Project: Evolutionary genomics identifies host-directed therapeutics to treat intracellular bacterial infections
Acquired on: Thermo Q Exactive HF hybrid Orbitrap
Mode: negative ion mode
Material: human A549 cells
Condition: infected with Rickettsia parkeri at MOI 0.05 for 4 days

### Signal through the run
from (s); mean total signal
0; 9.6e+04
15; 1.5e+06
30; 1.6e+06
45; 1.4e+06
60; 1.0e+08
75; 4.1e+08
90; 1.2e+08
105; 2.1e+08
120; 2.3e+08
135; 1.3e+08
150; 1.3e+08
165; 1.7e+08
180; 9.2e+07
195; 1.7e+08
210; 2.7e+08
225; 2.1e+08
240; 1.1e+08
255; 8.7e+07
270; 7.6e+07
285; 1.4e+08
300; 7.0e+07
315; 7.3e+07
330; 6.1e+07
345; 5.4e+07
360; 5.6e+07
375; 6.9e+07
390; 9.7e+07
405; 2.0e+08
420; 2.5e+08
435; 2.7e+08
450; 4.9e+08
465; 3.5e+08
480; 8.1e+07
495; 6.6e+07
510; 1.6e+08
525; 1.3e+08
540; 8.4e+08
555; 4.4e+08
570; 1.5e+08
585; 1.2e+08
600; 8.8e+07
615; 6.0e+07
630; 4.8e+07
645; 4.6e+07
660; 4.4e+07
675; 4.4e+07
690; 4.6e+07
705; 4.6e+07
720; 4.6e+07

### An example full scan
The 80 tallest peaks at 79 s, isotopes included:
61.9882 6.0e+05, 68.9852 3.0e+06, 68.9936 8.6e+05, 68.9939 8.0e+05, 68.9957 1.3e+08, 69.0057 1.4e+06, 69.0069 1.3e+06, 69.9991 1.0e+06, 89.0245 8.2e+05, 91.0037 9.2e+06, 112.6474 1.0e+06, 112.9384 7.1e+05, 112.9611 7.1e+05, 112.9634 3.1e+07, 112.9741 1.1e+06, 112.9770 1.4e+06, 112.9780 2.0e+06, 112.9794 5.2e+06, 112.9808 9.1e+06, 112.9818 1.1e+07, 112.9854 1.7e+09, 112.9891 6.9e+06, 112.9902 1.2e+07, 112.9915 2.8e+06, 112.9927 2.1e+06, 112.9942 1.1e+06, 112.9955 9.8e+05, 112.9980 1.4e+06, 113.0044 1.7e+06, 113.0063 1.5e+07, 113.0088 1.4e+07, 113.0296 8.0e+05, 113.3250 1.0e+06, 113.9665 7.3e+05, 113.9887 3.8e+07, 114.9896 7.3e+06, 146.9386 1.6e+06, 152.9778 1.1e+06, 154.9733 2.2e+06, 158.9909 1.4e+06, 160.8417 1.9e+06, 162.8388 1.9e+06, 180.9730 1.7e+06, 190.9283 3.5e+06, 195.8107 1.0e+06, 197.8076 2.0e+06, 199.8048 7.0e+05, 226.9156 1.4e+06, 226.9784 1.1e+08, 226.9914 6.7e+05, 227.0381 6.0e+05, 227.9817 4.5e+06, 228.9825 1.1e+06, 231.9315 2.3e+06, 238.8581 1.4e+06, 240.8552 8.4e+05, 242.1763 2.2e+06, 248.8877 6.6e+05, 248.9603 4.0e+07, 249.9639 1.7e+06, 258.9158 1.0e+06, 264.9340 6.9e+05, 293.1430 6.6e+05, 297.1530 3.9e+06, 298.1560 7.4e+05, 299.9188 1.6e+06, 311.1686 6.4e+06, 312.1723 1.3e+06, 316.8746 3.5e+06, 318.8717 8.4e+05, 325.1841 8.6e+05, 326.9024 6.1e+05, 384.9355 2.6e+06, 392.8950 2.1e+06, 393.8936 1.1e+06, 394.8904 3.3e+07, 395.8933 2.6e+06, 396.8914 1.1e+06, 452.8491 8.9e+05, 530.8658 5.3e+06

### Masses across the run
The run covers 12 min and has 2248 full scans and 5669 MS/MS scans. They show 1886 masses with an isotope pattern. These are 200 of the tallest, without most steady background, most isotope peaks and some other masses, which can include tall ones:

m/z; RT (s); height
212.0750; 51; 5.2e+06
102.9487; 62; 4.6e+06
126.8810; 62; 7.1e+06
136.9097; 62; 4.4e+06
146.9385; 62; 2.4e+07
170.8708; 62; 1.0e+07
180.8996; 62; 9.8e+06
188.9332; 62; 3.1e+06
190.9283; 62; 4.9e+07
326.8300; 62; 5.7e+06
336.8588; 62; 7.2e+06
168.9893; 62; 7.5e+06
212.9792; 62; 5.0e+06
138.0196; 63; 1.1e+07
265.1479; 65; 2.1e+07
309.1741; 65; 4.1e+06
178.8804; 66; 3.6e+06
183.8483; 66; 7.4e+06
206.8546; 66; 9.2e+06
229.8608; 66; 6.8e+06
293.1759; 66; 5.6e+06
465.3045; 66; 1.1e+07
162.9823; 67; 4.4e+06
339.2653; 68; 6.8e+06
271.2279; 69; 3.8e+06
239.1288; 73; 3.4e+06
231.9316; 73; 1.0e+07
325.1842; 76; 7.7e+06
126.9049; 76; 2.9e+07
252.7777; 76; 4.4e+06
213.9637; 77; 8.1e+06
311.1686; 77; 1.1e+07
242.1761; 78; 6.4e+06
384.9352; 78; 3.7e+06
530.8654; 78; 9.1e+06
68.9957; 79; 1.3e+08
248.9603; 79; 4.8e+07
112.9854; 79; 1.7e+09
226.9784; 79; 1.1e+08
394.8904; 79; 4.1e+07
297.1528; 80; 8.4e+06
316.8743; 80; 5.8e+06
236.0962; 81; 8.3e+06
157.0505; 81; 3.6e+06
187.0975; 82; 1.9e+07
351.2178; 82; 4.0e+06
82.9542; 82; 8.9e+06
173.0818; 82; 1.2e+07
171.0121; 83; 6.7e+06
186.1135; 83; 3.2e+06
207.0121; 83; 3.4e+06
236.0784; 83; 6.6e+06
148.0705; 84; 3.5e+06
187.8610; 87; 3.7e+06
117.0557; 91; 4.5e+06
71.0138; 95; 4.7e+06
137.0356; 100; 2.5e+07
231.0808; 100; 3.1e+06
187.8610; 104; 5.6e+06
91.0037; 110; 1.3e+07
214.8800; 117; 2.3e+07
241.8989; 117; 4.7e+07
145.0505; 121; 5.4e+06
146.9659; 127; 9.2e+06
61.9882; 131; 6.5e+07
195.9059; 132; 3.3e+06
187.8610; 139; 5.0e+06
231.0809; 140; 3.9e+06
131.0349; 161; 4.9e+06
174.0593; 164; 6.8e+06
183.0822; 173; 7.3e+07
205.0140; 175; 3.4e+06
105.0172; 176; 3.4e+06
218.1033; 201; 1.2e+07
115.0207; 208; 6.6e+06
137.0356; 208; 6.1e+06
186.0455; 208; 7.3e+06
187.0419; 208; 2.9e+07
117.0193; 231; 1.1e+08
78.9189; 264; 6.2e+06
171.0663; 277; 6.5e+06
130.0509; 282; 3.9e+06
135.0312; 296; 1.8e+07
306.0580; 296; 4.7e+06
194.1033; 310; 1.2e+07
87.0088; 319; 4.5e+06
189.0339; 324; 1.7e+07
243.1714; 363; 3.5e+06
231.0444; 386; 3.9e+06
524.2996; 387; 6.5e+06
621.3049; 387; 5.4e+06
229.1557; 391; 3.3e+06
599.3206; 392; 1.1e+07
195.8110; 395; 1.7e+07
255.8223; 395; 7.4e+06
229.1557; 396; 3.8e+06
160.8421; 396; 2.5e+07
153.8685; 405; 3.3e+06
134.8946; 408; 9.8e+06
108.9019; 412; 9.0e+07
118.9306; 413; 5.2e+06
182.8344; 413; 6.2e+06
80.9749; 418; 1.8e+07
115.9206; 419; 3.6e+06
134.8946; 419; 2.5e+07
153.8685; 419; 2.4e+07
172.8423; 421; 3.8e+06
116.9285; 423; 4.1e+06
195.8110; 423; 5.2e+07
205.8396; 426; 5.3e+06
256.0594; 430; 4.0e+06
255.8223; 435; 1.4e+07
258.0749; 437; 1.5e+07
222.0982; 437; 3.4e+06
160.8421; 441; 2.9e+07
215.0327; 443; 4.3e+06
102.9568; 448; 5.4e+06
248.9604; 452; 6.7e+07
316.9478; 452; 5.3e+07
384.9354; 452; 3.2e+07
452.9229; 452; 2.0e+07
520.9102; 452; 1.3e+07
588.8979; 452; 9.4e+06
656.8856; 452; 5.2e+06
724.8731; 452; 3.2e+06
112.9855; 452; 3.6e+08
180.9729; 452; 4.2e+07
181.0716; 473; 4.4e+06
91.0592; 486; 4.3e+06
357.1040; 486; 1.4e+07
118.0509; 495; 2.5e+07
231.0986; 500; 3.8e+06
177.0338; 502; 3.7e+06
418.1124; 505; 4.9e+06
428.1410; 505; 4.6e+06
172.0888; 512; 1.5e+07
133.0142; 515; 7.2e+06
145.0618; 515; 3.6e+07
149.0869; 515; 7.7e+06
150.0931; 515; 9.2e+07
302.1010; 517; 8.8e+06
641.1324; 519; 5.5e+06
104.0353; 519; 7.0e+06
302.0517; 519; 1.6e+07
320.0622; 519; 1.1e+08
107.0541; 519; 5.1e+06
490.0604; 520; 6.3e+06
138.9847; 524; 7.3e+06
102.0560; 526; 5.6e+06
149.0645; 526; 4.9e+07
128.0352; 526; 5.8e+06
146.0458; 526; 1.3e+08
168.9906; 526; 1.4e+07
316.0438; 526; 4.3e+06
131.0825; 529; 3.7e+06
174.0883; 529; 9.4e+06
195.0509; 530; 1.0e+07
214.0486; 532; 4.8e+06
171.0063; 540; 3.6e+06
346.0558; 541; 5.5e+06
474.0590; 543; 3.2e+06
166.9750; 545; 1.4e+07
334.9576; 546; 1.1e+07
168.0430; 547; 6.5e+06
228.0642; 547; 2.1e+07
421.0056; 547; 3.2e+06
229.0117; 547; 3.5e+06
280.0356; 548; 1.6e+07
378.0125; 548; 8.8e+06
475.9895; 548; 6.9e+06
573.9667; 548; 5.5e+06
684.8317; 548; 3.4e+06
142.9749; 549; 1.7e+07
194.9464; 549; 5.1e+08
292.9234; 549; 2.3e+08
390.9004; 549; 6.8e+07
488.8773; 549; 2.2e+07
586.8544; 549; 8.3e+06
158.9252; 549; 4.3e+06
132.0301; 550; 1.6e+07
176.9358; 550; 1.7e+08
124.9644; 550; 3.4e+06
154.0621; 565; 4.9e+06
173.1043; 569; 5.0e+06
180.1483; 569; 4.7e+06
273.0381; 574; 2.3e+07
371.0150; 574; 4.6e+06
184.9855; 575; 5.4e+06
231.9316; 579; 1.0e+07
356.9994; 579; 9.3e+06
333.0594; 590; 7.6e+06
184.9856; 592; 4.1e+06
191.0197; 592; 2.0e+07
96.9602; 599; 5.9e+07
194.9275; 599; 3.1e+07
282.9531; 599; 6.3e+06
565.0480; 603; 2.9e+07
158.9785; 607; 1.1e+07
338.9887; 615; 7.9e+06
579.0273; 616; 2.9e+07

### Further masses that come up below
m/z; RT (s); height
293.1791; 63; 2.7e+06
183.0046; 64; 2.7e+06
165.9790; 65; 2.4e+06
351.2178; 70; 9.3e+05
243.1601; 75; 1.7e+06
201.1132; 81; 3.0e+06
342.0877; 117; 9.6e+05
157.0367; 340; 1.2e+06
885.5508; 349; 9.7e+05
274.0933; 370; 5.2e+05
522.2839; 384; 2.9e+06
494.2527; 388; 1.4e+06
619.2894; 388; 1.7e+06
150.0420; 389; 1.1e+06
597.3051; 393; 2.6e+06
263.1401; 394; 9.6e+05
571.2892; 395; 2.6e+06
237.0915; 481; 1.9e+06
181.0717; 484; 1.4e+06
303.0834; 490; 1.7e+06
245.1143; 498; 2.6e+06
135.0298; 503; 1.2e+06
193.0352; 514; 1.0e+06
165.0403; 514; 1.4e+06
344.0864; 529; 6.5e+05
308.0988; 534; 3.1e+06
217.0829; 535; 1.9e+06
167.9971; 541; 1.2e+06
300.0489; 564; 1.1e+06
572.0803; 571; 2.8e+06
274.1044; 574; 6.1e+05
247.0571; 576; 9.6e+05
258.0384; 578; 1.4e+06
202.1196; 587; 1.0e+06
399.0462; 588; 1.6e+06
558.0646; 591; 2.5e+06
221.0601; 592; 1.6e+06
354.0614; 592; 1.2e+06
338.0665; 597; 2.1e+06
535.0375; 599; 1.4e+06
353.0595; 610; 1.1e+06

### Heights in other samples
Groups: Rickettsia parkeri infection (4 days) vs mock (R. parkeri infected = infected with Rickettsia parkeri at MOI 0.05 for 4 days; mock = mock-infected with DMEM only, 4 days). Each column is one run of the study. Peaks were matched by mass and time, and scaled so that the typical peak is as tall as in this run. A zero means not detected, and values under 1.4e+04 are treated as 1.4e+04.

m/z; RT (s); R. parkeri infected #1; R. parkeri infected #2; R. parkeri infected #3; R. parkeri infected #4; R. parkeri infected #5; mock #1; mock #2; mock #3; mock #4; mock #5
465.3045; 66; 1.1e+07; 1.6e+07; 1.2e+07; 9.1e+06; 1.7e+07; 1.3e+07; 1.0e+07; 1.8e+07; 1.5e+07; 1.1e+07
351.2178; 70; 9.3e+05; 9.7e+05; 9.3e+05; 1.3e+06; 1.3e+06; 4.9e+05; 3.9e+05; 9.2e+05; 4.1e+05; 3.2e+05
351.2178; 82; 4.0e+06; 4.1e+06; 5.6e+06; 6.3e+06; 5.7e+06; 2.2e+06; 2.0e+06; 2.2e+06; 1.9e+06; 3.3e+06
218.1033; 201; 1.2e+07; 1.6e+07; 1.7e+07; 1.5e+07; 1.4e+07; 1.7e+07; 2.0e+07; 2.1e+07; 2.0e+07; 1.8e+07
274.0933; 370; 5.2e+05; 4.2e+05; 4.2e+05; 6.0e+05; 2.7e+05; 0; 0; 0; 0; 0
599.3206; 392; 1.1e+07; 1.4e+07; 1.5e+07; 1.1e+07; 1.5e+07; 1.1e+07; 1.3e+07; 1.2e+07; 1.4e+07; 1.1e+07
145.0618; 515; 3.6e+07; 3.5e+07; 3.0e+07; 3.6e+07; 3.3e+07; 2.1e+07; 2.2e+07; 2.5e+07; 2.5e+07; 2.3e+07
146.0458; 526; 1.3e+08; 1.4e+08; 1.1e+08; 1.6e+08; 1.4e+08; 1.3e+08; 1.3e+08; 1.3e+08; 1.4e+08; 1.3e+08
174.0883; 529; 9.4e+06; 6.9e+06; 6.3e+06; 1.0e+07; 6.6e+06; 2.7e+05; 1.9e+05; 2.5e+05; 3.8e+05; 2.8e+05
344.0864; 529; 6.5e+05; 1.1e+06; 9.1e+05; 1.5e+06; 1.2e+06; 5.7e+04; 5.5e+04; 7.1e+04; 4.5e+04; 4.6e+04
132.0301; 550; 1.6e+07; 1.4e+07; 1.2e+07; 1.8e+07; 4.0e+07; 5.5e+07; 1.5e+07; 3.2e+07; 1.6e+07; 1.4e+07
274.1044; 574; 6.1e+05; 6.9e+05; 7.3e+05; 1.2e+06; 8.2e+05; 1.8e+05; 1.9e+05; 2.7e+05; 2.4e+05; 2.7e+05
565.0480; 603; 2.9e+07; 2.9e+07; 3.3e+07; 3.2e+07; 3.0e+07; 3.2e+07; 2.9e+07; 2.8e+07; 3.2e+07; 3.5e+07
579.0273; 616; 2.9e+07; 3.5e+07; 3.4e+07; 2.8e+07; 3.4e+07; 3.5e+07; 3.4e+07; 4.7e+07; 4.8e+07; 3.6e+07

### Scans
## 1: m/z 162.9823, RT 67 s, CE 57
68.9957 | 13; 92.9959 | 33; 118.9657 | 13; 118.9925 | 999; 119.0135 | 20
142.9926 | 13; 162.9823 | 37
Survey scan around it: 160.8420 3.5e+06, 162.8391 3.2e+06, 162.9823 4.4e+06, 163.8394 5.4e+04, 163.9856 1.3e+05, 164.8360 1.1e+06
[M-H]- of C3HF5O2, probably PFPrA, O=C(O)C(F)(F)C(F)(F)F.
Chance of each structure for C3HF5O2 [M-H]-:
  PFPrA, O=C(O)C(F)(F)C(F)(F)F, p=84%
  something else, p=16%
Annotated peaks:
  118.9925 = C2F5- loss of CO2
  162.9823 = C3F5O2- precursor

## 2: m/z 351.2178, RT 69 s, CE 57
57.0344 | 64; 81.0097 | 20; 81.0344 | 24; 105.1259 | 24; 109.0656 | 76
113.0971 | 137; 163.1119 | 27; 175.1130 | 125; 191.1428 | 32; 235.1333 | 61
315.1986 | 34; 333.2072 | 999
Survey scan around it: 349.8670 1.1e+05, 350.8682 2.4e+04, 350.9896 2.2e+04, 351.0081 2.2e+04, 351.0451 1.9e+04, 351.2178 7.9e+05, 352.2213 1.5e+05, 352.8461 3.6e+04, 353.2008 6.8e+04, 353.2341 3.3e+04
Tentatively 13,14-dihydro-15-keto Prostaglandin D2, CCCCCC(=O)CCC1C(=O)CC(O)C1CC=CCCCC(=O)O (C20H32O5, [M-H]-). Class: Fatty Acyls.
Chance of each structure for C20H32O5 [M-H]-:
  13,14-dihydro-15-keto Prostaglandin D2, CCCCCC(=O)CCC1C(=O)CC(O)C1CC=CCCCC(=O)O, p=58%
  something else, p=42%
Annotated peaks:
  57.0344 = C3H5O-
  109.0656 = C7H9O-
  113.0971 = C7H13O-
  175.1130 = C12H15O-
  235.1333 = C14H19O3-
  333.2072 = C20H29O4- loss of H2O

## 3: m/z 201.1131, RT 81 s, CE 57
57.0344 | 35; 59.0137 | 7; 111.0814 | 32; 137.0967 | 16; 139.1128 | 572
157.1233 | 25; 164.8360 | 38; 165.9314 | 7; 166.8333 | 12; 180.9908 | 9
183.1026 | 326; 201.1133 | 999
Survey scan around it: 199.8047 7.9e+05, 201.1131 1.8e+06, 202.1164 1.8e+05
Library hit: Sebacic acid; C10H18O4; [M-H]-; O=C(O)CCCCCCCCC(=O)O. In shorthand, FA 10:1;O2.
Annotated peaks:
  57.0344 = C3H5O-
  111.0814 = C7H11O- loss of C3H6O3
  137.0967 = C9H13O- loss of CH2O2 + H2O
  139.1128 = C9H15O- loss of CH2O3
  157.1233 = C9H17O2- loss of CO2
  183.1026 = C10H15O3- loss of H2O
  201.1133 = C10H17O4- precursor

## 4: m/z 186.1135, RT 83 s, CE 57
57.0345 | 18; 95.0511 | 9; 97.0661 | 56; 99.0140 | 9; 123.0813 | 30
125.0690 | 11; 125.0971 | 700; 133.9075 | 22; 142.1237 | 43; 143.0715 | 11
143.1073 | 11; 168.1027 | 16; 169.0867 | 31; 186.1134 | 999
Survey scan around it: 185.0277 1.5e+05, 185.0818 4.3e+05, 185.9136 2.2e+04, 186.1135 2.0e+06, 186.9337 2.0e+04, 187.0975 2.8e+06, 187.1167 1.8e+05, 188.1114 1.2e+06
Tentatively 9-amino-9-oxononanoic acid, NC(=O)CCCCCCCC(=O)O (C9H17NO3, [M-H]-).
Chance of each structure for C9H17NO3 [M-H]-:
  9-amino-9-oxononanoic acid, NC(=O)CCCCCCCC(=O)O, p=60%
  8-amino-2-methyl-8-oxooctanoic acid, CC(CCCCCC(N)=O)C(=O)O, p=4%
  something else, p=36%
Annotated peaks:
  97.0661 = C6H9O- loss of C3H7NO2
  123.0813 = C8H11O- loss of CH5NO2
  125.0971 = C8H13O- loss of CH3NO2
  142.1237 = C8H16NO- loss of CO2
  169.0867 = C9H13O3- loss of NH3
  186.1134 = C9H16NO3- precursor

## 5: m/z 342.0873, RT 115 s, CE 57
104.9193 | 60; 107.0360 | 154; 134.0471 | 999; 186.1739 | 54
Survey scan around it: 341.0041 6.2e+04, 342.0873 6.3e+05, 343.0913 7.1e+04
[M+HCOO]- of C11H15N5O3S; probably 5'-methylthioadenosine, CSCC1OC(n2cnc3c(N)ncnc32)C(O)C1O or a near isomer.
Chance of each structure for C11H15N5O3S [M+HCOO]-:
  5'-methylthioadenosine, CSCC1OC(n2cnc3c(N)ncnc32)C(O)C1O, p=44%
  something else, p=56%
Annotated peaks:
  107.0360 = C4H3N4-
  134.0471 = C5H4N5-

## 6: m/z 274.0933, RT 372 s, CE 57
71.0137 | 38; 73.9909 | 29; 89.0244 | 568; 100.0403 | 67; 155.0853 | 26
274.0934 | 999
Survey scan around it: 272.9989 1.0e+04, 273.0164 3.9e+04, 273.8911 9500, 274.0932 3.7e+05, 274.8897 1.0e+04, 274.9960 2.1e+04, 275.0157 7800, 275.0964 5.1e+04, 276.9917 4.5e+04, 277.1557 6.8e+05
Tentatively CC(O)=NC1C2OCC(O2)C(O)C1OC(C)C(=O)O (C11H17NO7, [M-H]-).
Chance of each structure for C11H17NO7 [M-H]-:
  CC(O)=NC1C2OCC(O2)C(O)C1OC(C)C(=O)O, p=63%
  CC(=O)NC1C2COC(O2)C(O)C1OC(C)C(=O)O, p=6%
  something else, p=31%
Annotated peaks:
  71.0137 = C3H3O2-
  89.0244 = C3H5O3-
  100.0403 = C4H6NO2-
  274.0934 = C11H16NO7- precursor

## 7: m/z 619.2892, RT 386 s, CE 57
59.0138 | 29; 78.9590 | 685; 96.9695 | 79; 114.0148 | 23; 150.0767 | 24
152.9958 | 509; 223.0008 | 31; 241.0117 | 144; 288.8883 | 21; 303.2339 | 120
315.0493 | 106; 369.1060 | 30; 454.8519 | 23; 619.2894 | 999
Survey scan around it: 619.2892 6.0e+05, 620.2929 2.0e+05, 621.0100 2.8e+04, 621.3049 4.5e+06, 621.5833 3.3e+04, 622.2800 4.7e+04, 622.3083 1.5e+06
Fragments are those of a lysophosphatidylinositol. Mass fits LPI 20:4, C29H49O12P, as [M-H]-.
Annotated peaks:
  59.0138 = C2H3O2-
  78.9590 = O3P-
  96.9695 = H2O4P-
  152.9958 = C3H6O5P-
  223.0008 = C6H8O7P-
  241.0117 = C6H10O8P-
  315.0493 = C9H16O10P-
  619.2894 = C29H48O12P- precursor

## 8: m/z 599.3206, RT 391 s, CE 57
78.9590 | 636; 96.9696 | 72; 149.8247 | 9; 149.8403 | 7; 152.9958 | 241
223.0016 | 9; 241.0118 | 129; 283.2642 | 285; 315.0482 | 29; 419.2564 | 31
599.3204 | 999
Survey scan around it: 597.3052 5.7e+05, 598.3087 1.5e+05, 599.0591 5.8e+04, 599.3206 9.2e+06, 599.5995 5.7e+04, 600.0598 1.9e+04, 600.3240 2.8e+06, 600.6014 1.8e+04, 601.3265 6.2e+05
Lipid: LPI 18:0 (C27H53O12P, [M-H]-). Branching and the place of the chain on the backbone are not determined.
Annotated peaks:
  78.9590 = O3P-
  96.9696 = H2O4P-
  152.9958 = C3H6O5P-
  241.0118 = C6H10O8P-
  283.2642 = C18H35O2-
  315.0482 = C9H16O10P-
  419.2564 = C21H40O6P-
  599.3204 = C27H52O12P- precursor

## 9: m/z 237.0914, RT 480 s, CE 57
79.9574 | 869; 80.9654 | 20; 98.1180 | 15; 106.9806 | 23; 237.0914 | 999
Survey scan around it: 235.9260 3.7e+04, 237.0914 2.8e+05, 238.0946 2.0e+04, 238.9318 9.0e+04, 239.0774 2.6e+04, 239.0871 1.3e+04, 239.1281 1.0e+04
C8H18N2O4S, seen as [M-H]-; assigned to 4-(2-Hydroxyethyl)-1-piperazineethanesulfonic acid, O=S(=O)(O)CCN1CCN(CCO)CC1.
Chance of each structure for C8H18N2O4S [M-H]-:
  4-(2-Hydroxyethyl)-1-piperazineethanesulfonic acid, O=S(=O)(O)CCN1CCN(CCO)CC1, p=94%
  something else, p=6%

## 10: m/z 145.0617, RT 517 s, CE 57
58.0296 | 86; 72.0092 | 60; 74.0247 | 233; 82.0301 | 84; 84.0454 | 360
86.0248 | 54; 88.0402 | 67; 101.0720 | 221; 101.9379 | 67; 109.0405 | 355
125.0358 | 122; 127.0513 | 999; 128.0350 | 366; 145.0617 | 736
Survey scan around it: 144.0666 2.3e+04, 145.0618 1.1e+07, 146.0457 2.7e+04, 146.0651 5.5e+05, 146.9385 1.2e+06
Neutral formula C5H10N2O3 ([M-H]-); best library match Glutamine, SMILES N=C(O)CCC(N)C(=O)O. Could also be Ala-gly (CC(N)C(=O)NCC(=O)O). Class: Carboxylic acids and derivatives.
Annotated peaks:
  58.0296 = C2H4NO- loss of C3H5NO2
  72.0092 = C2H2NO2- loss of C3H7NO
  74.0247 = C2H4NO2- loss of C3H5NO
  84.0454 = C4H6NO- loss of CH3NO2
  101.0720 = C4H9N2O- loss of CO2
  109.0405 = C5H5N2O- loss of 2 H2O
  127.0513 = C5H7N2O2- loss of H2O
  128.0350 = C5H6NO3- loss of NH3
  145.0617 = C5H9N2O3- precursor

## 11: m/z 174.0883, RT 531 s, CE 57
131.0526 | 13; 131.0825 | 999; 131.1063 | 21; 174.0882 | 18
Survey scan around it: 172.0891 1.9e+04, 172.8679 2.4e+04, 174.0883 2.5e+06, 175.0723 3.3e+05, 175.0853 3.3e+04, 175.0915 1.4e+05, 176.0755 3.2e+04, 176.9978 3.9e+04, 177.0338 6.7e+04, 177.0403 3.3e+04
[M-H]- of C6H13N3O3, probably Citrulline, NC(=O)NCCCC(N)C(=O)O. Class: Carboxylic acids and derivatives.
Chance of each structure for C6H13N3O3 [M-H]-:
  Citrulline, NC(=O)NCCCC(N)C(=O)O, p=75%
  something else, p=25%
Annotated peaks:
  131.0825 = C5H11N2O2- loss of HNCO
  174.0882 = C6H12N3O3- precursor

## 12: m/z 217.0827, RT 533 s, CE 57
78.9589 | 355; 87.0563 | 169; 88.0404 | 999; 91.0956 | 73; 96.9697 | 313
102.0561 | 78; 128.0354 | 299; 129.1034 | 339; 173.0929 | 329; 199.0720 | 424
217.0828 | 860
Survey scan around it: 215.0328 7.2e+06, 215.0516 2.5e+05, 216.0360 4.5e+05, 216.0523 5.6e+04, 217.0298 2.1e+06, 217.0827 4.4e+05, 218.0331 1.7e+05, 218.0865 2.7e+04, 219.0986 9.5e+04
[M-H]- of C8H14N2O5; probably Alanine glutamate, CC(N)C(=O)NC(CCC(=O)O)C(=O)O or a near isomer. The spectrum may be mixed.
Annotated peaks:
  87.0563 = C3H7N2O-
  88.0404 = C3H6NO2-
  102.0561 = C4H8NO2-
  128.0354 = C5H6NO3- loss of C3H7NO2
  129.1034 = C6H13N2O- loss of C2O4
  173.0929 = C7H13N2O3- loss of CO2
  199.0720 = C8H11N2O4- loss of H2O
  217.0828 = C8H13N2O5- precursor

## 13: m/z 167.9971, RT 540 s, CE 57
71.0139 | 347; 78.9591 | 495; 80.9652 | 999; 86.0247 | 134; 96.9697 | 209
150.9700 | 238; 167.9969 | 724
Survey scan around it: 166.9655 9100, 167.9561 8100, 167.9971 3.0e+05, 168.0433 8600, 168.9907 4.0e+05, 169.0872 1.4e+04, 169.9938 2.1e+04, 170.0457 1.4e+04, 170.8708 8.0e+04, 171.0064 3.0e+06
C3H7NO5S, seen as [M-H]-; assigned to cysteic acid, NC(CS(=O)(=O)O)C(=O)O. Class: Carboxylic acids and derivatives.
Chance of each structure for C3H7NO5S [M-H]-:
  cysteic acid, NC(CS(=O)(=O)O)C(=O)O, p=98%
  something else, p=2%
Annotated peaks:
  71.0139 = C3H3O2- loss of H3NO3S
  80.9652 = HO3S- loss of C3H5NO2
  86.0247 = C3H4NO2- loss of H2O3S
  150.9700 = C3H3O5S- loss of NH3
  167.9969 = C3H6NO5S- precursor

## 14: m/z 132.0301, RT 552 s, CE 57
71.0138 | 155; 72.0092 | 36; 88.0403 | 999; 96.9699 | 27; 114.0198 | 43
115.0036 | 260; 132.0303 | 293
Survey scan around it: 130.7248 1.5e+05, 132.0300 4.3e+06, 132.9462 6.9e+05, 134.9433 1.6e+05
C4H7NO4, seen as [M-H]-; assigned to Aspartic acid, NC(CC(=O)O)C(=O)O. Class: Carboxylic acids and derivatives.
Chance of each structure for C4H7NO4 [M-H]-:
  Aspartic acid, NC(CC(=O)O)C(=O)O, p=97%
  something else, p=3%
Annotated peaks:
  71.0138 = C3H3O2- loss of CH3NO2
  88.0403 = C3H6NO2- loss of CO2
  114.0198 = C4H4NO3- loss of H2O
  115.0036 = C4H3O4- loss of NH3
  132.0303 = C4H6NO4- precursor

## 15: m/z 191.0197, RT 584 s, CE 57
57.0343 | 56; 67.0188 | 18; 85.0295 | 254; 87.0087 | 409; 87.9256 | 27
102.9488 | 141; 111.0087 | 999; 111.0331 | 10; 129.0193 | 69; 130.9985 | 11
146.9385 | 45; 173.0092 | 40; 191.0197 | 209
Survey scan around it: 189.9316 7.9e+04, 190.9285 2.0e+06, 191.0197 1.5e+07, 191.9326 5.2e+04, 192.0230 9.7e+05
Neutral formula C6H8O7 ([M-H]-); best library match Citric acid, SMILES O=C(O)CC(O)(CC(=O)O)C(=O)O. Class: Carboxylic acids and derivatives.
Annotated peaks:
  57.0343 = C3H5O-
  85.0295 = C4H5O2-
  87.0087 = C3H3O3-
  111.0087 = C5H3O3- loss of CH4O4
  129.0193 = C5H5O4- loss of CH2O3
  173.0092 = C6H5O6- loss of H2O
  191.0197 = C6H7O7- precursor

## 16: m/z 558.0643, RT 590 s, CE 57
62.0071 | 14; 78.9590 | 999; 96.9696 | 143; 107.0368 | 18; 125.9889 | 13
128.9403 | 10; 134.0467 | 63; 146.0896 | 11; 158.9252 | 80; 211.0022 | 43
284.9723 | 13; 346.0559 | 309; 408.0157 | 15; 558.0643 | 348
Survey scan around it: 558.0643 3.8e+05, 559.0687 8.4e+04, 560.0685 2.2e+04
Putatively Adenosine 5'-diphosphoribose (C15H23N5O14P2, [M-H]-): OC1C(O)C(COP(=O)(O)OP(=O)(O)OCC2OC(O)C(O)C2O)OC1n1cnc2c(N)ncnc21 Alternative with the same formula: Nc1ncnc2c1ncn2C1OC(COP(=O)(O)OP(=O)(O)OCC(O)C(O)C(O)C=O)C(O)C1O. Belongs to Purine nucleotides.
Annotated peaks:
  78.9590 = O3P-
  96.9696 = H2O4P-
  346.0559 = C10H13N5O7P-
  558.0643 = C15H22N5O14P2- precursor

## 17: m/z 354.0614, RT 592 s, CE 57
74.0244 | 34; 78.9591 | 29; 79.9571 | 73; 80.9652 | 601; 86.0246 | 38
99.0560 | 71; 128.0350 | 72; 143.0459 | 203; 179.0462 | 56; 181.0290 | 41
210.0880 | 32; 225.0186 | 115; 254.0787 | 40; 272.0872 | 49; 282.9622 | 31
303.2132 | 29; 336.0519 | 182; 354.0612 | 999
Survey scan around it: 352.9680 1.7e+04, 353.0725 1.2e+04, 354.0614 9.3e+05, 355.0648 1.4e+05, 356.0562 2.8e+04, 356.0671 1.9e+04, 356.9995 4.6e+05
Tentatively Glutathionesulfonic acid, NC(CCC(=O)NC(CS(=O)(=O)O)C(=O)NCC(=O)O)C(=O)O or a related isomer (C10H17N3O9S, [M-H]-). Class: Carboxylic acids and derivatives.
Annotated peaks:
  74.0244 = C2H4NO2-
  80.9652 = HO3S-
  86.0246 = C3H4NO2-
  99.0560 = C4H7N2O-
  128.0350 = C5H6NO3-
  143.0459 = C5H7N2O3-
  179.0462 = C8H7N2O3-
  181.0290 = C4H9N2O4S-
  210.0880 = C9H12N3O3-
  225.0186 = C5H9N2O6S-
  254.0787 = C10H12N3O5-
  354.0612 = C10H16N3O9S- precursor

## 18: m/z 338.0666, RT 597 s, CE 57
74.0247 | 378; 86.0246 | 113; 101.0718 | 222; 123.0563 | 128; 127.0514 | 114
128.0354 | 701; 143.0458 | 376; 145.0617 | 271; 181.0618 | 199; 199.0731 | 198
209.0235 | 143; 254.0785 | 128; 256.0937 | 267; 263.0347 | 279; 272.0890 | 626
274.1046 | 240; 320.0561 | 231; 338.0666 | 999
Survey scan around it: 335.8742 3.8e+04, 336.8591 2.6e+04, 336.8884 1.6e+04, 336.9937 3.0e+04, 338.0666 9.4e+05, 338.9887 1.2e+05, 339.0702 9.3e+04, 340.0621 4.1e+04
[M-H]- of C10H17N3O8S; probably NC(CCC(=O)NC(CS(=O)O)C(=O)NCC(=O)O)C(=O)O or a near isomer. Class: Carboxylic acids and derivatives.
Annotated peaks:
  74.0247 = C2H4NO2-
  86.0246 = C3H4NO2-
  101.0718 = C4H9N2O-
  123.0563 = C6H7N2O-
  127.0514 = C5H7N2O2-
  128.0354 = C5H6NO3-
  143.0458 = C5H7N2O3-
  145.0617 = C5H9N2O3-
  181.0618 = C8H9N2O3-
  199.0731 = C8H11N2O4-
  209.0235 = C5H9N2O5S-
  254.0785 = C10H12N3O5-
  256.0937 = C10H14N3O5- loss of H2O3S
  263.0347 = C8H11N2O6S- loss of C2H5NO2
  272.0890 = C10H14N3O6- loss of H2O2S
  274.1046 = C10H16N3O6- loss of O2S
  320.0561 = C10H14N3O7S- loss of H2O
  338.0666 = C10H16N3O8S- precursor

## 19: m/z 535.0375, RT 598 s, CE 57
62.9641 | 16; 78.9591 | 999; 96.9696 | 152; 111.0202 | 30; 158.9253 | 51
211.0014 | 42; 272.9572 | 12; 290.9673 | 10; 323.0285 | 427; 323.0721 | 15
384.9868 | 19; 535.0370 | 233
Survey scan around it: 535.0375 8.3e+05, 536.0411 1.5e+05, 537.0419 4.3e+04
Neutral formula C14H22N2O16P2 ([M-H]-); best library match UDP-xylose, SMILES O=c1ccn(C2OC(COP(=O)(O)OP(=O)(O)OC3OCC(O)C(O)C3O)C(O)C2O)c(=O)[nH]1. Regioisomers cannot be ruled out by MS2. Compound class: Nucleosides, nucleotides, and analogues > Pyrimidine nucleotides.
Annotated peaks:
  78.9591 = O3P-
  96.9696 = H2O4P-
  111.0202 = C4H3N2O2-
  211.0014 = C5H8O7P-
  272.9572 = C5H7O9P2-
  290.9673 = C5H9O10P2-
  323.0285 = C9H12N2O9P-
  535.0370 = C14H21N2O16P2- precursor

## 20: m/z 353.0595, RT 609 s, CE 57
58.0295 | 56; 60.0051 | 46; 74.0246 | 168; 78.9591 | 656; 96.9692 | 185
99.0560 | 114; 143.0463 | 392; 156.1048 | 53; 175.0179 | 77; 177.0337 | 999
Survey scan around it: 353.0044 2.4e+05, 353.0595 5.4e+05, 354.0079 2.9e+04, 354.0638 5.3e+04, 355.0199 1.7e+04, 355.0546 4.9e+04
Tentatively Cys-Gly disulfide, NC(CSSCC(N)C(=O)NCC(=O)O)C(=O)NCC(=O)O or a related isomer (C10H18N4O6S2, [M-H]-).
Annotated peaks:
  58.0295 = C2H4NO-
  74.0246 = C2H4NO2-
  99.0560 = C4H7N2O-
  143.0463 = C5H7N2O3-
  175.0179 = C5H7N2O3S-
  177.0337 = C5H9N2O3S-

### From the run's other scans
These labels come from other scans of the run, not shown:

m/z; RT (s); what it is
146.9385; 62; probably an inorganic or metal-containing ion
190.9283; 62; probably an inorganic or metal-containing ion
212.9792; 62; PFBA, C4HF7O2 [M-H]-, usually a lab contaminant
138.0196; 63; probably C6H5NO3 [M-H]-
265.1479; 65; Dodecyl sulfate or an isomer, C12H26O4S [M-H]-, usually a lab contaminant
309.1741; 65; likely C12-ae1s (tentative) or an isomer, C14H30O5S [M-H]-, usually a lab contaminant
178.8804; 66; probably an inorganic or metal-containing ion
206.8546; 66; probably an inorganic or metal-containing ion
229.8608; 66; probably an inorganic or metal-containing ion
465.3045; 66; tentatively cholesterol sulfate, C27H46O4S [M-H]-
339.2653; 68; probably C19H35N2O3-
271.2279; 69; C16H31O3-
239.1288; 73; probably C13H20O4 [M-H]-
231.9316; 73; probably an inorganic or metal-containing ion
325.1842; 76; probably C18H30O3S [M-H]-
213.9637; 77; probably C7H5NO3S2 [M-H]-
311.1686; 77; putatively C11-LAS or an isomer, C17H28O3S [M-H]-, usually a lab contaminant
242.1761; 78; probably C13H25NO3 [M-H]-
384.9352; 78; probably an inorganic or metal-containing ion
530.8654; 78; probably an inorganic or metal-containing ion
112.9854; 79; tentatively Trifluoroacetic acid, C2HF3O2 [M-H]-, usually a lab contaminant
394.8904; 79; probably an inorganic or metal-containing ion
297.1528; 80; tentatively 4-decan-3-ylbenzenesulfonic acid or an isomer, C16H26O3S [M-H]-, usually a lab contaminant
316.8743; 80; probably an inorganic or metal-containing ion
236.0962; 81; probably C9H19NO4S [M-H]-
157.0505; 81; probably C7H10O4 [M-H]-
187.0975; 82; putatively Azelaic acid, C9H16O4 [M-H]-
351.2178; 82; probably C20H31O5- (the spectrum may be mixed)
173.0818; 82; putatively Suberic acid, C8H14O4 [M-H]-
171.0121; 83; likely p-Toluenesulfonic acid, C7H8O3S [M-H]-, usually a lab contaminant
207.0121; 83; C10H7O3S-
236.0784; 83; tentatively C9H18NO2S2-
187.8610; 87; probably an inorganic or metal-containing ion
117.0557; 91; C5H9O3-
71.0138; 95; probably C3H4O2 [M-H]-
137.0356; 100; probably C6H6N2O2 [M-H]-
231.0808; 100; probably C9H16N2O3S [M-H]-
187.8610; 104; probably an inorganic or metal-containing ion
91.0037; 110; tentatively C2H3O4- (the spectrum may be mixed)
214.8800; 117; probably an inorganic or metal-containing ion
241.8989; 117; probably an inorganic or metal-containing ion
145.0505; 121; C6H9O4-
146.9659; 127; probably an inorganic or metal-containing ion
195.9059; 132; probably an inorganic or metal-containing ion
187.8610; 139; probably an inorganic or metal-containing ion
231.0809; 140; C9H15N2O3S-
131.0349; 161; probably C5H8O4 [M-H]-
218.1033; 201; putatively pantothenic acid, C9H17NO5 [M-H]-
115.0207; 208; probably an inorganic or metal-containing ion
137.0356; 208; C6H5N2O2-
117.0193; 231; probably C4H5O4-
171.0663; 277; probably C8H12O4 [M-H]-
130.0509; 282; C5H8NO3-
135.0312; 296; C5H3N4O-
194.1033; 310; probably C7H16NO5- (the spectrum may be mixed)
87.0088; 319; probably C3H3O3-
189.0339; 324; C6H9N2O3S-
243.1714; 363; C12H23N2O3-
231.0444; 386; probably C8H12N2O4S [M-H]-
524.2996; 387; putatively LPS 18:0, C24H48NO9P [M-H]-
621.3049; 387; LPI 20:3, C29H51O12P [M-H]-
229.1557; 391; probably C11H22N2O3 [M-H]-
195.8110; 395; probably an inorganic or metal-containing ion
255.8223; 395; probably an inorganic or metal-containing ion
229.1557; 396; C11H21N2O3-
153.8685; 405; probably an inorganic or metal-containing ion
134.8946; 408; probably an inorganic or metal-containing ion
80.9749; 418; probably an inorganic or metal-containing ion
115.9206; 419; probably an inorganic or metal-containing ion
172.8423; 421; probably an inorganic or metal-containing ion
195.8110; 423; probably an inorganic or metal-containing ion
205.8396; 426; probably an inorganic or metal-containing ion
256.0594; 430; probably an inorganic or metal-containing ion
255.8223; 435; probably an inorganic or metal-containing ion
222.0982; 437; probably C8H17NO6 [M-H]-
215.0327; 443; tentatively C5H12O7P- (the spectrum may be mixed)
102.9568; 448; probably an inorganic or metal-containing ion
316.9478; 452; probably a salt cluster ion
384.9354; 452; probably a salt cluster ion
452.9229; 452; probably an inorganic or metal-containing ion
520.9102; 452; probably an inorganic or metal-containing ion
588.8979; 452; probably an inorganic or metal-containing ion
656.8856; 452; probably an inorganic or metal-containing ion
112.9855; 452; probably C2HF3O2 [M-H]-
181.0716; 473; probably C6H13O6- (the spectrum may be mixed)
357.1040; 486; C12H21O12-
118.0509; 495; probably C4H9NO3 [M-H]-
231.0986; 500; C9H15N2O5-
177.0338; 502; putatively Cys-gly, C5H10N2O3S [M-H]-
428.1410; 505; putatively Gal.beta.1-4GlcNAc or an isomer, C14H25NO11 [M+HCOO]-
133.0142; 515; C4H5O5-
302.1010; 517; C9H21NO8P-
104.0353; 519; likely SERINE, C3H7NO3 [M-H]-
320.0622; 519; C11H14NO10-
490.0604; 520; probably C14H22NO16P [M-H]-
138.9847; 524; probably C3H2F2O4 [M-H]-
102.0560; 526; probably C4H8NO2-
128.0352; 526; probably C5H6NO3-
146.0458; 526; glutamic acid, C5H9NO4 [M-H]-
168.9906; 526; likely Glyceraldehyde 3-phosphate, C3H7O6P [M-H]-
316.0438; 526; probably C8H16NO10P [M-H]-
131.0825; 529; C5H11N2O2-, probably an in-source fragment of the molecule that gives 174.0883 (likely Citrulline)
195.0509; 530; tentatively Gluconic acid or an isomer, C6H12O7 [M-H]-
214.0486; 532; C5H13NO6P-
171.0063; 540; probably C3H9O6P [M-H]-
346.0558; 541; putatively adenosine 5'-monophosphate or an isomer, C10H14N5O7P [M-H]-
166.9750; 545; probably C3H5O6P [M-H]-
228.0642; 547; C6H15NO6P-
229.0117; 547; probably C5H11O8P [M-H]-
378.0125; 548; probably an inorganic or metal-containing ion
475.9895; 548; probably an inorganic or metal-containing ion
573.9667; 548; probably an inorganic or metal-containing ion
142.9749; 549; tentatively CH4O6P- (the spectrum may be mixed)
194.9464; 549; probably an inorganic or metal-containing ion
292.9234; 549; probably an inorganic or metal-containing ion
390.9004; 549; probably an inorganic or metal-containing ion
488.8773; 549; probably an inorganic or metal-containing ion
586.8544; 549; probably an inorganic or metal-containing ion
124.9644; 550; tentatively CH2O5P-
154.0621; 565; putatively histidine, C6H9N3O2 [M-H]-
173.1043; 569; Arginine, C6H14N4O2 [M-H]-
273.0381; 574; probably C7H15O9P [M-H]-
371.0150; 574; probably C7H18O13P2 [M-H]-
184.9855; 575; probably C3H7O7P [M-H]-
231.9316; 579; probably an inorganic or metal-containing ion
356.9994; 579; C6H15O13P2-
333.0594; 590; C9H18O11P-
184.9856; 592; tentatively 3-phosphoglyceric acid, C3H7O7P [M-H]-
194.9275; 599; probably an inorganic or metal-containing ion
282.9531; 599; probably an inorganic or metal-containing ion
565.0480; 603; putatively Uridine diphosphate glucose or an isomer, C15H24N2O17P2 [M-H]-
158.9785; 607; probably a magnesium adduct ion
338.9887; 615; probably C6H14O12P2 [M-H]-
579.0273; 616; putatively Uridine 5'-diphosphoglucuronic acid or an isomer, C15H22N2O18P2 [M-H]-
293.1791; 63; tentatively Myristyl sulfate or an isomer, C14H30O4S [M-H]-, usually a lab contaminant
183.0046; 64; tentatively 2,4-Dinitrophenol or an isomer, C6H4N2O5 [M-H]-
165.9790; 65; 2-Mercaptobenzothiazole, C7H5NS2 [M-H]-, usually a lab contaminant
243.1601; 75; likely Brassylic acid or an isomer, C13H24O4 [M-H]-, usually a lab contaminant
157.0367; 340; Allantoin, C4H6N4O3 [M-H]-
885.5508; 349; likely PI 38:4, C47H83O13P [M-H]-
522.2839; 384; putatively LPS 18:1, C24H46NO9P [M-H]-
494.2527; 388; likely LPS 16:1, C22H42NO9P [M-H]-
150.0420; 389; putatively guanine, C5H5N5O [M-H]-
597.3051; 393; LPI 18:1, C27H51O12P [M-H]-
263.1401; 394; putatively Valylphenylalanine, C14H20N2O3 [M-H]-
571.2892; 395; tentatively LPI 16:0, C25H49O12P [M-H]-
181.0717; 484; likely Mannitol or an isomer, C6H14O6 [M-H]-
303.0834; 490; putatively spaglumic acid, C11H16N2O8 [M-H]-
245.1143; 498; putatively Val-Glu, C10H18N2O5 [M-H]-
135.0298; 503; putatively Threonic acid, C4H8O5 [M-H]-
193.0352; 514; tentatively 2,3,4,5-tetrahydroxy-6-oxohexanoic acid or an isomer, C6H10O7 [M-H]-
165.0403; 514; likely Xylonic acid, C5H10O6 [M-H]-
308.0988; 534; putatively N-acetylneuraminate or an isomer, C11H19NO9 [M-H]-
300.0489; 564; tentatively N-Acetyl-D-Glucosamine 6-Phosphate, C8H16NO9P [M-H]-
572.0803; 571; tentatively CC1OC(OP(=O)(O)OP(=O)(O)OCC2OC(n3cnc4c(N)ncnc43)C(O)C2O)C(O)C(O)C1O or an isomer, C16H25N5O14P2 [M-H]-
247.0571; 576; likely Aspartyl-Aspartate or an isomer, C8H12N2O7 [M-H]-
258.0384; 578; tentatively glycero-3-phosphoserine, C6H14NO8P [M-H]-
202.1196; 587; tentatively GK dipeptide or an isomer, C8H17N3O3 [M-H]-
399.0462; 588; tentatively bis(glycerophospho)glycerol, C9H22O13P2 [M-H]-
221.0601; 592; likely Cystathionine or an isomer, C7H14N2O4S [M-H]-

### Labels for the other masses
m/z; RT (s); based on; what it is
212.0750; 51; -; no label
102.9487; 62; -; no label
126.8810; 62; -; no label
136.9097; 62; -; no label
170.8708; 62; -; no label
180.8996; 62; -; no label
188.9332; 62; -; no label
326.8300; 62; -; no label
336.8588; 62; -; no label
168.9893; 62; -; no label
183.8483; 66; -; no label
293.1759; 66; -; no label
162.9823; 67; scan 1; likely PFPrA, C3HF5O2 [M-H]-
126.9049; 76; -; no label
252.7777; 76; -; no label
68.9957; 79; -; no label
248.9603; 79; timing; probably [2M+Na-2H]- of the molecule that gives 112.9854 (tentatively Trifluoroacetic acid), usually a lab contaminant
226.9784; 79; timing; probably [2M-H]- of the molecule that gives 112.9854 (tentatively Trifluoroacetic acid), usually a lab contaminant
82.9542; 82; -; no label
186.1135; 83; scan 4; tentatively 9-amino-9-oxononanoic acid, C9H17NO3 [M-H]-
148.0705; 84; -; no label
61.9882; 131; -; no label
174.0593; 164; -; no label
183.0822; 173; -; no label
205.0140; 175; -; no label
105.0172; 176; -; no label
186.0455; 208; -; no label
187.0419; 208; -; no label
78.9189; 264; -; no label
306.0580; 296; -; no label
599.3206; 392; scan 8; LPI 18:0, C27H53O12P [M-H]-
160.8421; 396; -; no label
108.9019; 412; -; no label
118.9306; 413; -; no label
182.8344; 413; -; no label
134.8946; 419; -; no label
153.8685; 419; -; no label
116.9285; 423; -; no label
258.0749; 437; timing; probably [M+Cl]- of the molecule that gives 222.0982 (C8H17NO6)
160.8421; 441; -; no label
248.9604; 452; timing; probably [2M+Na-2H]- of the molecule that gives 112.9855 (C2HF3O2)
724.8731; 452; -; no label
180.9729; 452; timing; probably [M-H+HCOONa]- of the molecule that gives 112.9855 (C2HF3O2)
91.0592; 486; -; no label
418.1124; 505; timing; probably [M+Cl]- of the molecule that gives 428.1410 (putatively Gal.beta.1-4GlcNAc or an isomer)
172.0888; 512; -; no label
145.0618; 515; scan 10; putatively Glutamine or an isomer, C5H10N2O3 [M-H]-
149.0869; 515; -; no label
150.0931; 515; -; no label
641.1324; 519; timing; probably [2M-H]- of the molecule that gives 320.0622 (C11H15NO10)
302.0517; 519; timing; probably [M-H-H2O]- of the molecule that gives 320.0622 (C11H15NO10)
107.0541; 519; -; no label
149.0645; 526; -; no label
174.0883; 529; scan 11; likely Citrulline, C6H13N3O3 [M-H]-
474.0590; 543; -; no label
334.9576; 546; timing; probably [2M-H]- of the molecule that gives 166.9750 (C3H5O6P)
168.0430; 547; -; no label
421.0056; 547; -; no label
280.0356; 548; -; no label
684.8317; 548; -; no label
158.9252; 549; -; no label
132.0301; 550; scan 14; Aspartic acid, C4H7NO4 [M-H]-
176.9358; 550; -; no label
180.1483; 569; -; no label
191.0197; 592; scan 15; putatively Citric acid, C6H8O7 [M-H]-
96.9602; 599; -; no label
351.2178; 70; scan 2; tentatively 13,14-dihydro-15-keto Prostaglandin D2, C20H32O5 [M-H]-
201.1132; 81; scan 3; putatively Sebacic acid, C10H18O4 [M-H]-
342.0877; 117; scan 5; likely 5'-methylthioadenosine or an isomer, C11H15N5O3S [M+HCOO]-
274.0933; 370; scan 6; tentatively CC(O)=NC1C2OCC(O2)C(O)C1OC(C)C(=O)O, C11H17NO7 [M-H]-
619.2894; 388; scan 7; LPI 20:4, C29H49O12P [M-H]-
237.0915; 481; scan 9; 4-(2-Hydroxyethyl)-1-piperazineethanesulfonic acid, C8H18N2O4S [M-H]-, usually a lab contaminant
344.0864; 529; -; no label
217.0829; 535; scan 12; likely Alanine glutamate or an isomer, C8H14N2O5 [M-H]- (the spectrum may be mixed)
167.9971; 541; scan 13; cysteic acid, C3H7NO5S [M-H]-
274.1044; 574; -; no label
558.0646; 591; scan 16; putatively Adenosine 5'-diphosphoribose or an isomer, C15H23N5O14P2 [M-H]-
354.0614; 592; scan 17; tentatively Glutathionesulfonic acid or an isomer, C10H17N3O9S [M-H]-
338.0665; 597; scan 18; likely NC(CCC(=O)NC(CS(=O)O)C(=O)NCC(=O)O)C(=O)O or an isomer, C10H17N3O8S [M-H]-
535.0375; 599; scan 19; putatively UDP-xylose or an isomer, C14H22N2O16P2 [M-H]-
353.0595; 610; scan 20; tentatively Cys-Gly disulfide or an isomer, C10H18N4O6S2 [M-H]-

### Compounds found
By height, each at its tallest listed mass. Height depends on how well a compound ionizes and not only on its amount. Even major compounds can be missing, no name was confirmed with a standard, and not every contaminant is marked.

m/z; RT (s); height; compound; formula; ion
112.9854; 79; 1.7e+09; tentatively Trifluoroacetic acid, usually a lab contaminant; C2HF3O2; [M-H]-
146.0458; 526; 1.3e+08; glutamic acid; C5H9NO4; [M-H]-
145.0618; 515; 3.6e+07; putatively Glutamine or an isomer; C5H10N2O3; [M-H]-
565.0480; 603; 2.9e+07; putatively Uridine diphosphate glucose or an isomer; C15H24N2O17P2; [M-H]-
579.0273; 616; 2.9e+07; putatively Uridine 5'-diphosphoglucuronic acid or an isomer; C15H22N2O18P2; [M-H]-
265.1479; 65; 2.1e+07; Dodecyl sulfate or an isomer, usually a lab contaminant; C12H26O4S; [M-H]-
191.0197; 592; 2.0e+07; putatively Citric acid; C6H8O7; [M-H]-
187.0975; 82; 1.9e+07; putatively Azelaic acid; C9H16O4; [M-H]-
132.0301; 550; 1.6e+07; Aspartic acid; C4H7NO4; [M-H]-
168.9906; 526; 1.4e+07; likely Glyceraldehyde 3-phosphate; C3H7O6P; [M-H]-
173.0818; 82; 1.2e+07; putatively Suberic acid; C8H14O4; [M-H]-
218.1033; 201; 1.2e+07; putatively pantothenic acid; C9H17NO5; [M-H]-
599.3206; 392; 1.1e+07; LPI 18:0; C27H53O12P; [M-H]-
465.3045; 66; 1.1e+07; tentatively cholesterol sulfate; C27H46O4S; [M-H]-
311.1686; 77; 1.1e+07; putatively C11-LAS or an isomer, usually a lab contaminant; C17H28O3S; [M-H]-
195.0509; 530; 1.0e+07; tentatively Gluconic acid or an isomer; C6H12O7; [M-H]-
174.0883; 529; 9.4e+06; likely Citrulline; C6H13N3O3; [M-H]-
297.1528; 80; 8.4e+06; tentatively 4-decan-3-ylbenzenesulfonic acid or an isomer, usually a lab contaminant; C16H26O3S; [M-H]-
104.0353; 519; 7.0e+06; likely SERINE; C3H7NO3; [M-H]-
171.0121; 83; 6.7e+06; likely p-Toluenesulfonic acid, usually a lab contaminant; C7H8O3S; [M-H]-
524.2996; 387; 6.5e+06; putatively LPS 18:0; C24H48NO9P; [M-H]-
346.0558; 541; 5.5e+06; putatively adenosine 5'-monophosphate or an isomer; C10H14N5O7P; [M-H]-
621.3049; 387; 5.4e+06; LPI 20:3; C29H51O12P; [M-H]-
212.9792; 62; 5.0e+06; PFBA, usually a lab contaminant; C4HF7O2; [M-H]-
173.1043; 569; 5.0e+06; Arginine; C6H14N4O2; [M-H]-
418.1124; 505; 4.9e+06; putatively Gal.beta.1-4GlcNAc or an isomer; C14H25NO11; probably [M+Cl]-
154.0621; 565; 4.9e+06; putatively histidine; C6H9N3O2; [M-H]-
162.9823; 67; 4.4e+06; likely PFPrA; C3HF5O2; [M-H]-
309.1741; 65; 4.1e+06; likely C12-ae1s (tentative) or an isomer, usually a lab contaminant; C14H30O5S; [M-H]-
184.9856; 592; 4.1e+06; tentatively 3-phosphoglyceric acid; C3H7O7P; [M-H]-
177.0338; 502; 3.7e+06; putatively Cys-gly; C5H10N2O3S; [M-H]-
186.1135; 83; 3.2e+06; tentatively 9-amino-9-oxononanoic acid; C9H17NO3; [M-H]-
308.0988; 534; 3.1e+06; putatively N-acetylneuraminate or an isomer; C11H19NO9; [M-H]-
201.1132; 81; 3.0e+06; putatively Sebacic acid; C10H18O4; [M-H]-
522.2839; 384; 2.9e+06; putatively LPS 18:1; C24H46NO9P; [M-H]-
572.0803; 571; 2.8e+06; tentatively CC1OC(OP(=O)(O)OP(=O)(O)OCC2OC(n3cnc4c(N)ncnc43)C(O)C2O)C(O)C(O)C1O or an isomer; C16H25N5O14P2; [M-H]-
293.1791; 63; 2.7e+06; tentatively Myristyl sulfate or an isomer, usually a lab contaminant; C14H30O4S; [M-H]-
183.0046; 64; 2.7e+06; tentatively 2,4-Dinitrophenol or an isomer; C6H4N2O5; [M-H]-
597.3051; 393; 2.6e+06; LPI 18:1; C27H51O12P; [M-H]-
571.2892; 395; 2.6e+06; tentatively LPI 16:0; C25H49O12P; [M-H]-
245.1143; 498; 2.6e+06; putatively Val-Glu; C10H18N2O5; [M-H]-
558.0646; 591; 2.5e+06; putatively Adenosine 5'-diphosphoribose or an isomer; C15H23N5O14P2; [M-H]-
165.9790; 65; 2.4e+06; 2-Mercaptobenzothiazole, usually a lab contaminant; C7H5NS2; [M-H]-
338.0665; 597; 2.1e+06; likely NC(CCC(=O)NC(CS(=O)O)C(=O)NCC(=O)O)C(=O)O or an isomer; C10H17N3O8S; [M-H]-
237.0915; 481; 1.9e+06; 4-(2-Hydroxyethyl)-1-piperazineethanesulfonic acid, usually a lab contaminant; C8H18N2O4S; [M-H]-
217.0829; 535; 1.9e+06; likely Alanine glutamate or an isomer (the spectrum may be mixed); C8H14N2O5; [M-H]-
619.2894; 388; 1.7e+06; LPI 20:4; C29H49O12P; [M-H]-
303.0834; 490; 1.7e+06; putatively spaglumic acid; C11H16N2O8; [M-H]-
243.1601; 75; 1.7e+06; likely Brassylic acid or an isomer, usually a lab contaminant; C13H24O4; [M-H]-
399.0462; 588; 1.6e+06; tentatively bis(glycerophospho)glycerol; C9H22O13P2; [M-H]-
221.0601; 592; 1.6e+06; likely Cystathionine or an isomer; C7H14N2O4S; [M-H]-
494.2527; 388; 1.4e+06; likely LPS 16:1; C22H42NO9P; [M-H]-
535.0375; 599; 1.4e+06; putatively UDP-xylose or an isomer; C14H22N2O16P2; [M-H]-
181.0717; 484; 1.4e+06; likely Mannitol or an isomer; C6H14O6; [M-H]-
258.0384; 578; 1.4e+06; tentatively glycero-3-phosphoserine; C6H14NO8P; [M-H]-
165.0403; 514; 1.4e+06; likely Xylonic acid; C5H10O6; [M-H]-
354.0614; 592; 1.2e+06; tentatively Glutathionesulfonic acid or an isomer; C10H17N3O9S; [M-H]-
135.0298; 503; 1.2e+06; putatively Threonic acid; C4H8O5; [M-H]-
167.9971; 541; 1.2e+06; cysteic acid; C3H7NO5S; [M-H]-
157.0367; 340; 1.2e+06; Allantoin; C4H6N4O3; [M-H]-
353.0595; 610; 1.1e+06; tentatively Cys-Gly disulfide or an isomer; C10H18N4O6S2; [M-H]-
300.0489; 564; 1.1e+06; tentatively N-Acetyl-D-Glucosamine 6-Phosphate; C8H16NO9P; [M-H]-
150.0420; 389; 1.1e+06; putatively guanine; C5H5N5O; [M-H]-
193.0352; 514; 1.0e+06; tentatively 2,3,4,5-tetrahydroxy-6-oxohexanoic acid or an isomer; C6H10O7; [M-H]-
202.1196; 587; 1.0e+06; tentatively GK dipeptide or an isomer; C8H17N3O3; [M-H]-
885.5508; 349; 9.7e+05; likely PI 38:4; C47H83O13P; [M-H]-
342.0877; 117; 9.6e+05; likely 5'-methylthioadenosine or an isomer; C11H15N5O3S; [M+HCOO]-
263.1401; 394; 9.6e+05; putatively Valylphenylalanine; C14H20N2O3; [M-H]-
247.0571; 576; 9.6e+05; likely Aspartyl-Aspartate or an isomer; C8H12N2O7; [M-H]-
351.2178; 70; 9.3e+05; tentatively 13,14-dihydro-15-keto Prostaglandin D2; C20H32O5; [M-H]-

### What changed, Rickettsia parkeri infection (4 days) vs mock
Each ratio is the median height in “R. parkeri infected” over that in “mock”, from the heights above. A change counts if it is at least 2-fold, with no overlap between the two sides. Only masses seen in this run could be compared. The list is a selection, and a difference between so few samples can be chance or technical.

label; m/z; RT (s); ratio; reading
tentatively CC(O)=NC1C2OCC(O2)C(O)C1OC(C)C(=O)O, C11H17NO7 [M-H]-; 274.0933; 370; over 30; more in R. parkeri infected, not detected in mock
likely Citrulline, C6H13N3O3 [M-H]-; 174.0883; 529; 26; more in R. parkeri infected
no label; 344.0864; 529; 20; more in R. parkeri infected
no label; 274.1044; 574; 3; more in R. parkeri infected
probably C20H31O5- (the spectrum may be mixed); 351.2178; 82; 2.5; more in R. parkeri infected
tentatively 13,14-dihydro-15-keto Prostaglandin D2, C20H32O5 [M-H]-; 351.2178; 70; 2.4; more in R. parkeri infected
putatively Glutamine or an isomer, C5H10N2O3 [M-H]-; 145.0618; 515; 1.52; not clearly different
LPI 18:0, C27H53O12P [M-H]-; 599.3206; 392; 1.2; not clearly different
glutamic acid, C5H9NO4 [M-H]-; 146.0458; 526; 1.1; not clearly different
Aspartic acid, C4H7NO4 [M-H]-; 132.0301; 550; 1; not clearly different
putatively Uridine 5'-diphosphoglucuronic acid or an isomer, C15H22N2O18P2 [M-H]-; 579.0273; 616; 0.94; not clearly different
putatively Uridine diphosphate glucose or an isomer, C15H24N2O17P2 [M-H]-; 565.0480; 603; 0.94; not clearly different
tentatively cholesterol sulfate, C27H46O4S [M-H]-; 465.3045; 66; 0.92; not clearly different
putatively pantothenic acid, C9H17NO5 [M-H]-; 218.1033; 201; 0.75; not clearly different

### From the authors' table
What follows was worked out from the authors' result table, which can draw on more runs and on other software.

## Polar metabolite changes in human A549 cells after Rickettsia parkeri infection (HILIC, negative mode)

Human A549 lung epithelial cells infected for four days with the obligate cytosolic bacterium Rickettsia parkeri were compared with mock-infected cells. Because rickettsiae have lost many biosynthetic pathways, infection can alter the host metabolite pool they draw on. Polar metabolites were measured by hydrophilic interaction chromatography with negative-mode mass spectrometry.

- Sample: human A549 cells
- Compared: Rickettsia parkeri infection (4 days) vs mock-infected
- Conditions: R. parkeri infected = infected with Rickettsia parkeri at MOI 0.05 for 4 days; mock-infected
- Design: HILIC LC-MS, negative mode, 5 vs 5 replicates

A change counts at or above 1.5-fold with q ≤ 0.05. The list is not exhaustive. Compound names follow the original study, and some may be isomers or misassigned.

Of 157 compounds tested, 4 were higher and 3 lower in “R. parkeri infected” than in “mock-infected”.

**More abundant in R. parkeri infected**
name,factor,q
Citrulline,30×,3e-09
Glu-Gln,3.5×,0.0002
Cystathionine,1.6×,0.007
Glutamine,1.6×,0.0002

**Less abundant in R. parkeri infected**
metabolite,factor,q
Arginine,1.7×,0.003
Xanthine,1.6×,0.005
4-Pyridoxic acid,1.6×,0.02

Citrulline rises most strongly while arginine falls, which could reflect increased conversion of arginine during infection. The dipeptide Glu-Gln is also clearly higher, glutamine and cystathionine are modestly higher, and xanthine and the vitamin B6 breakdown product 4-pyridoxic acid are lower.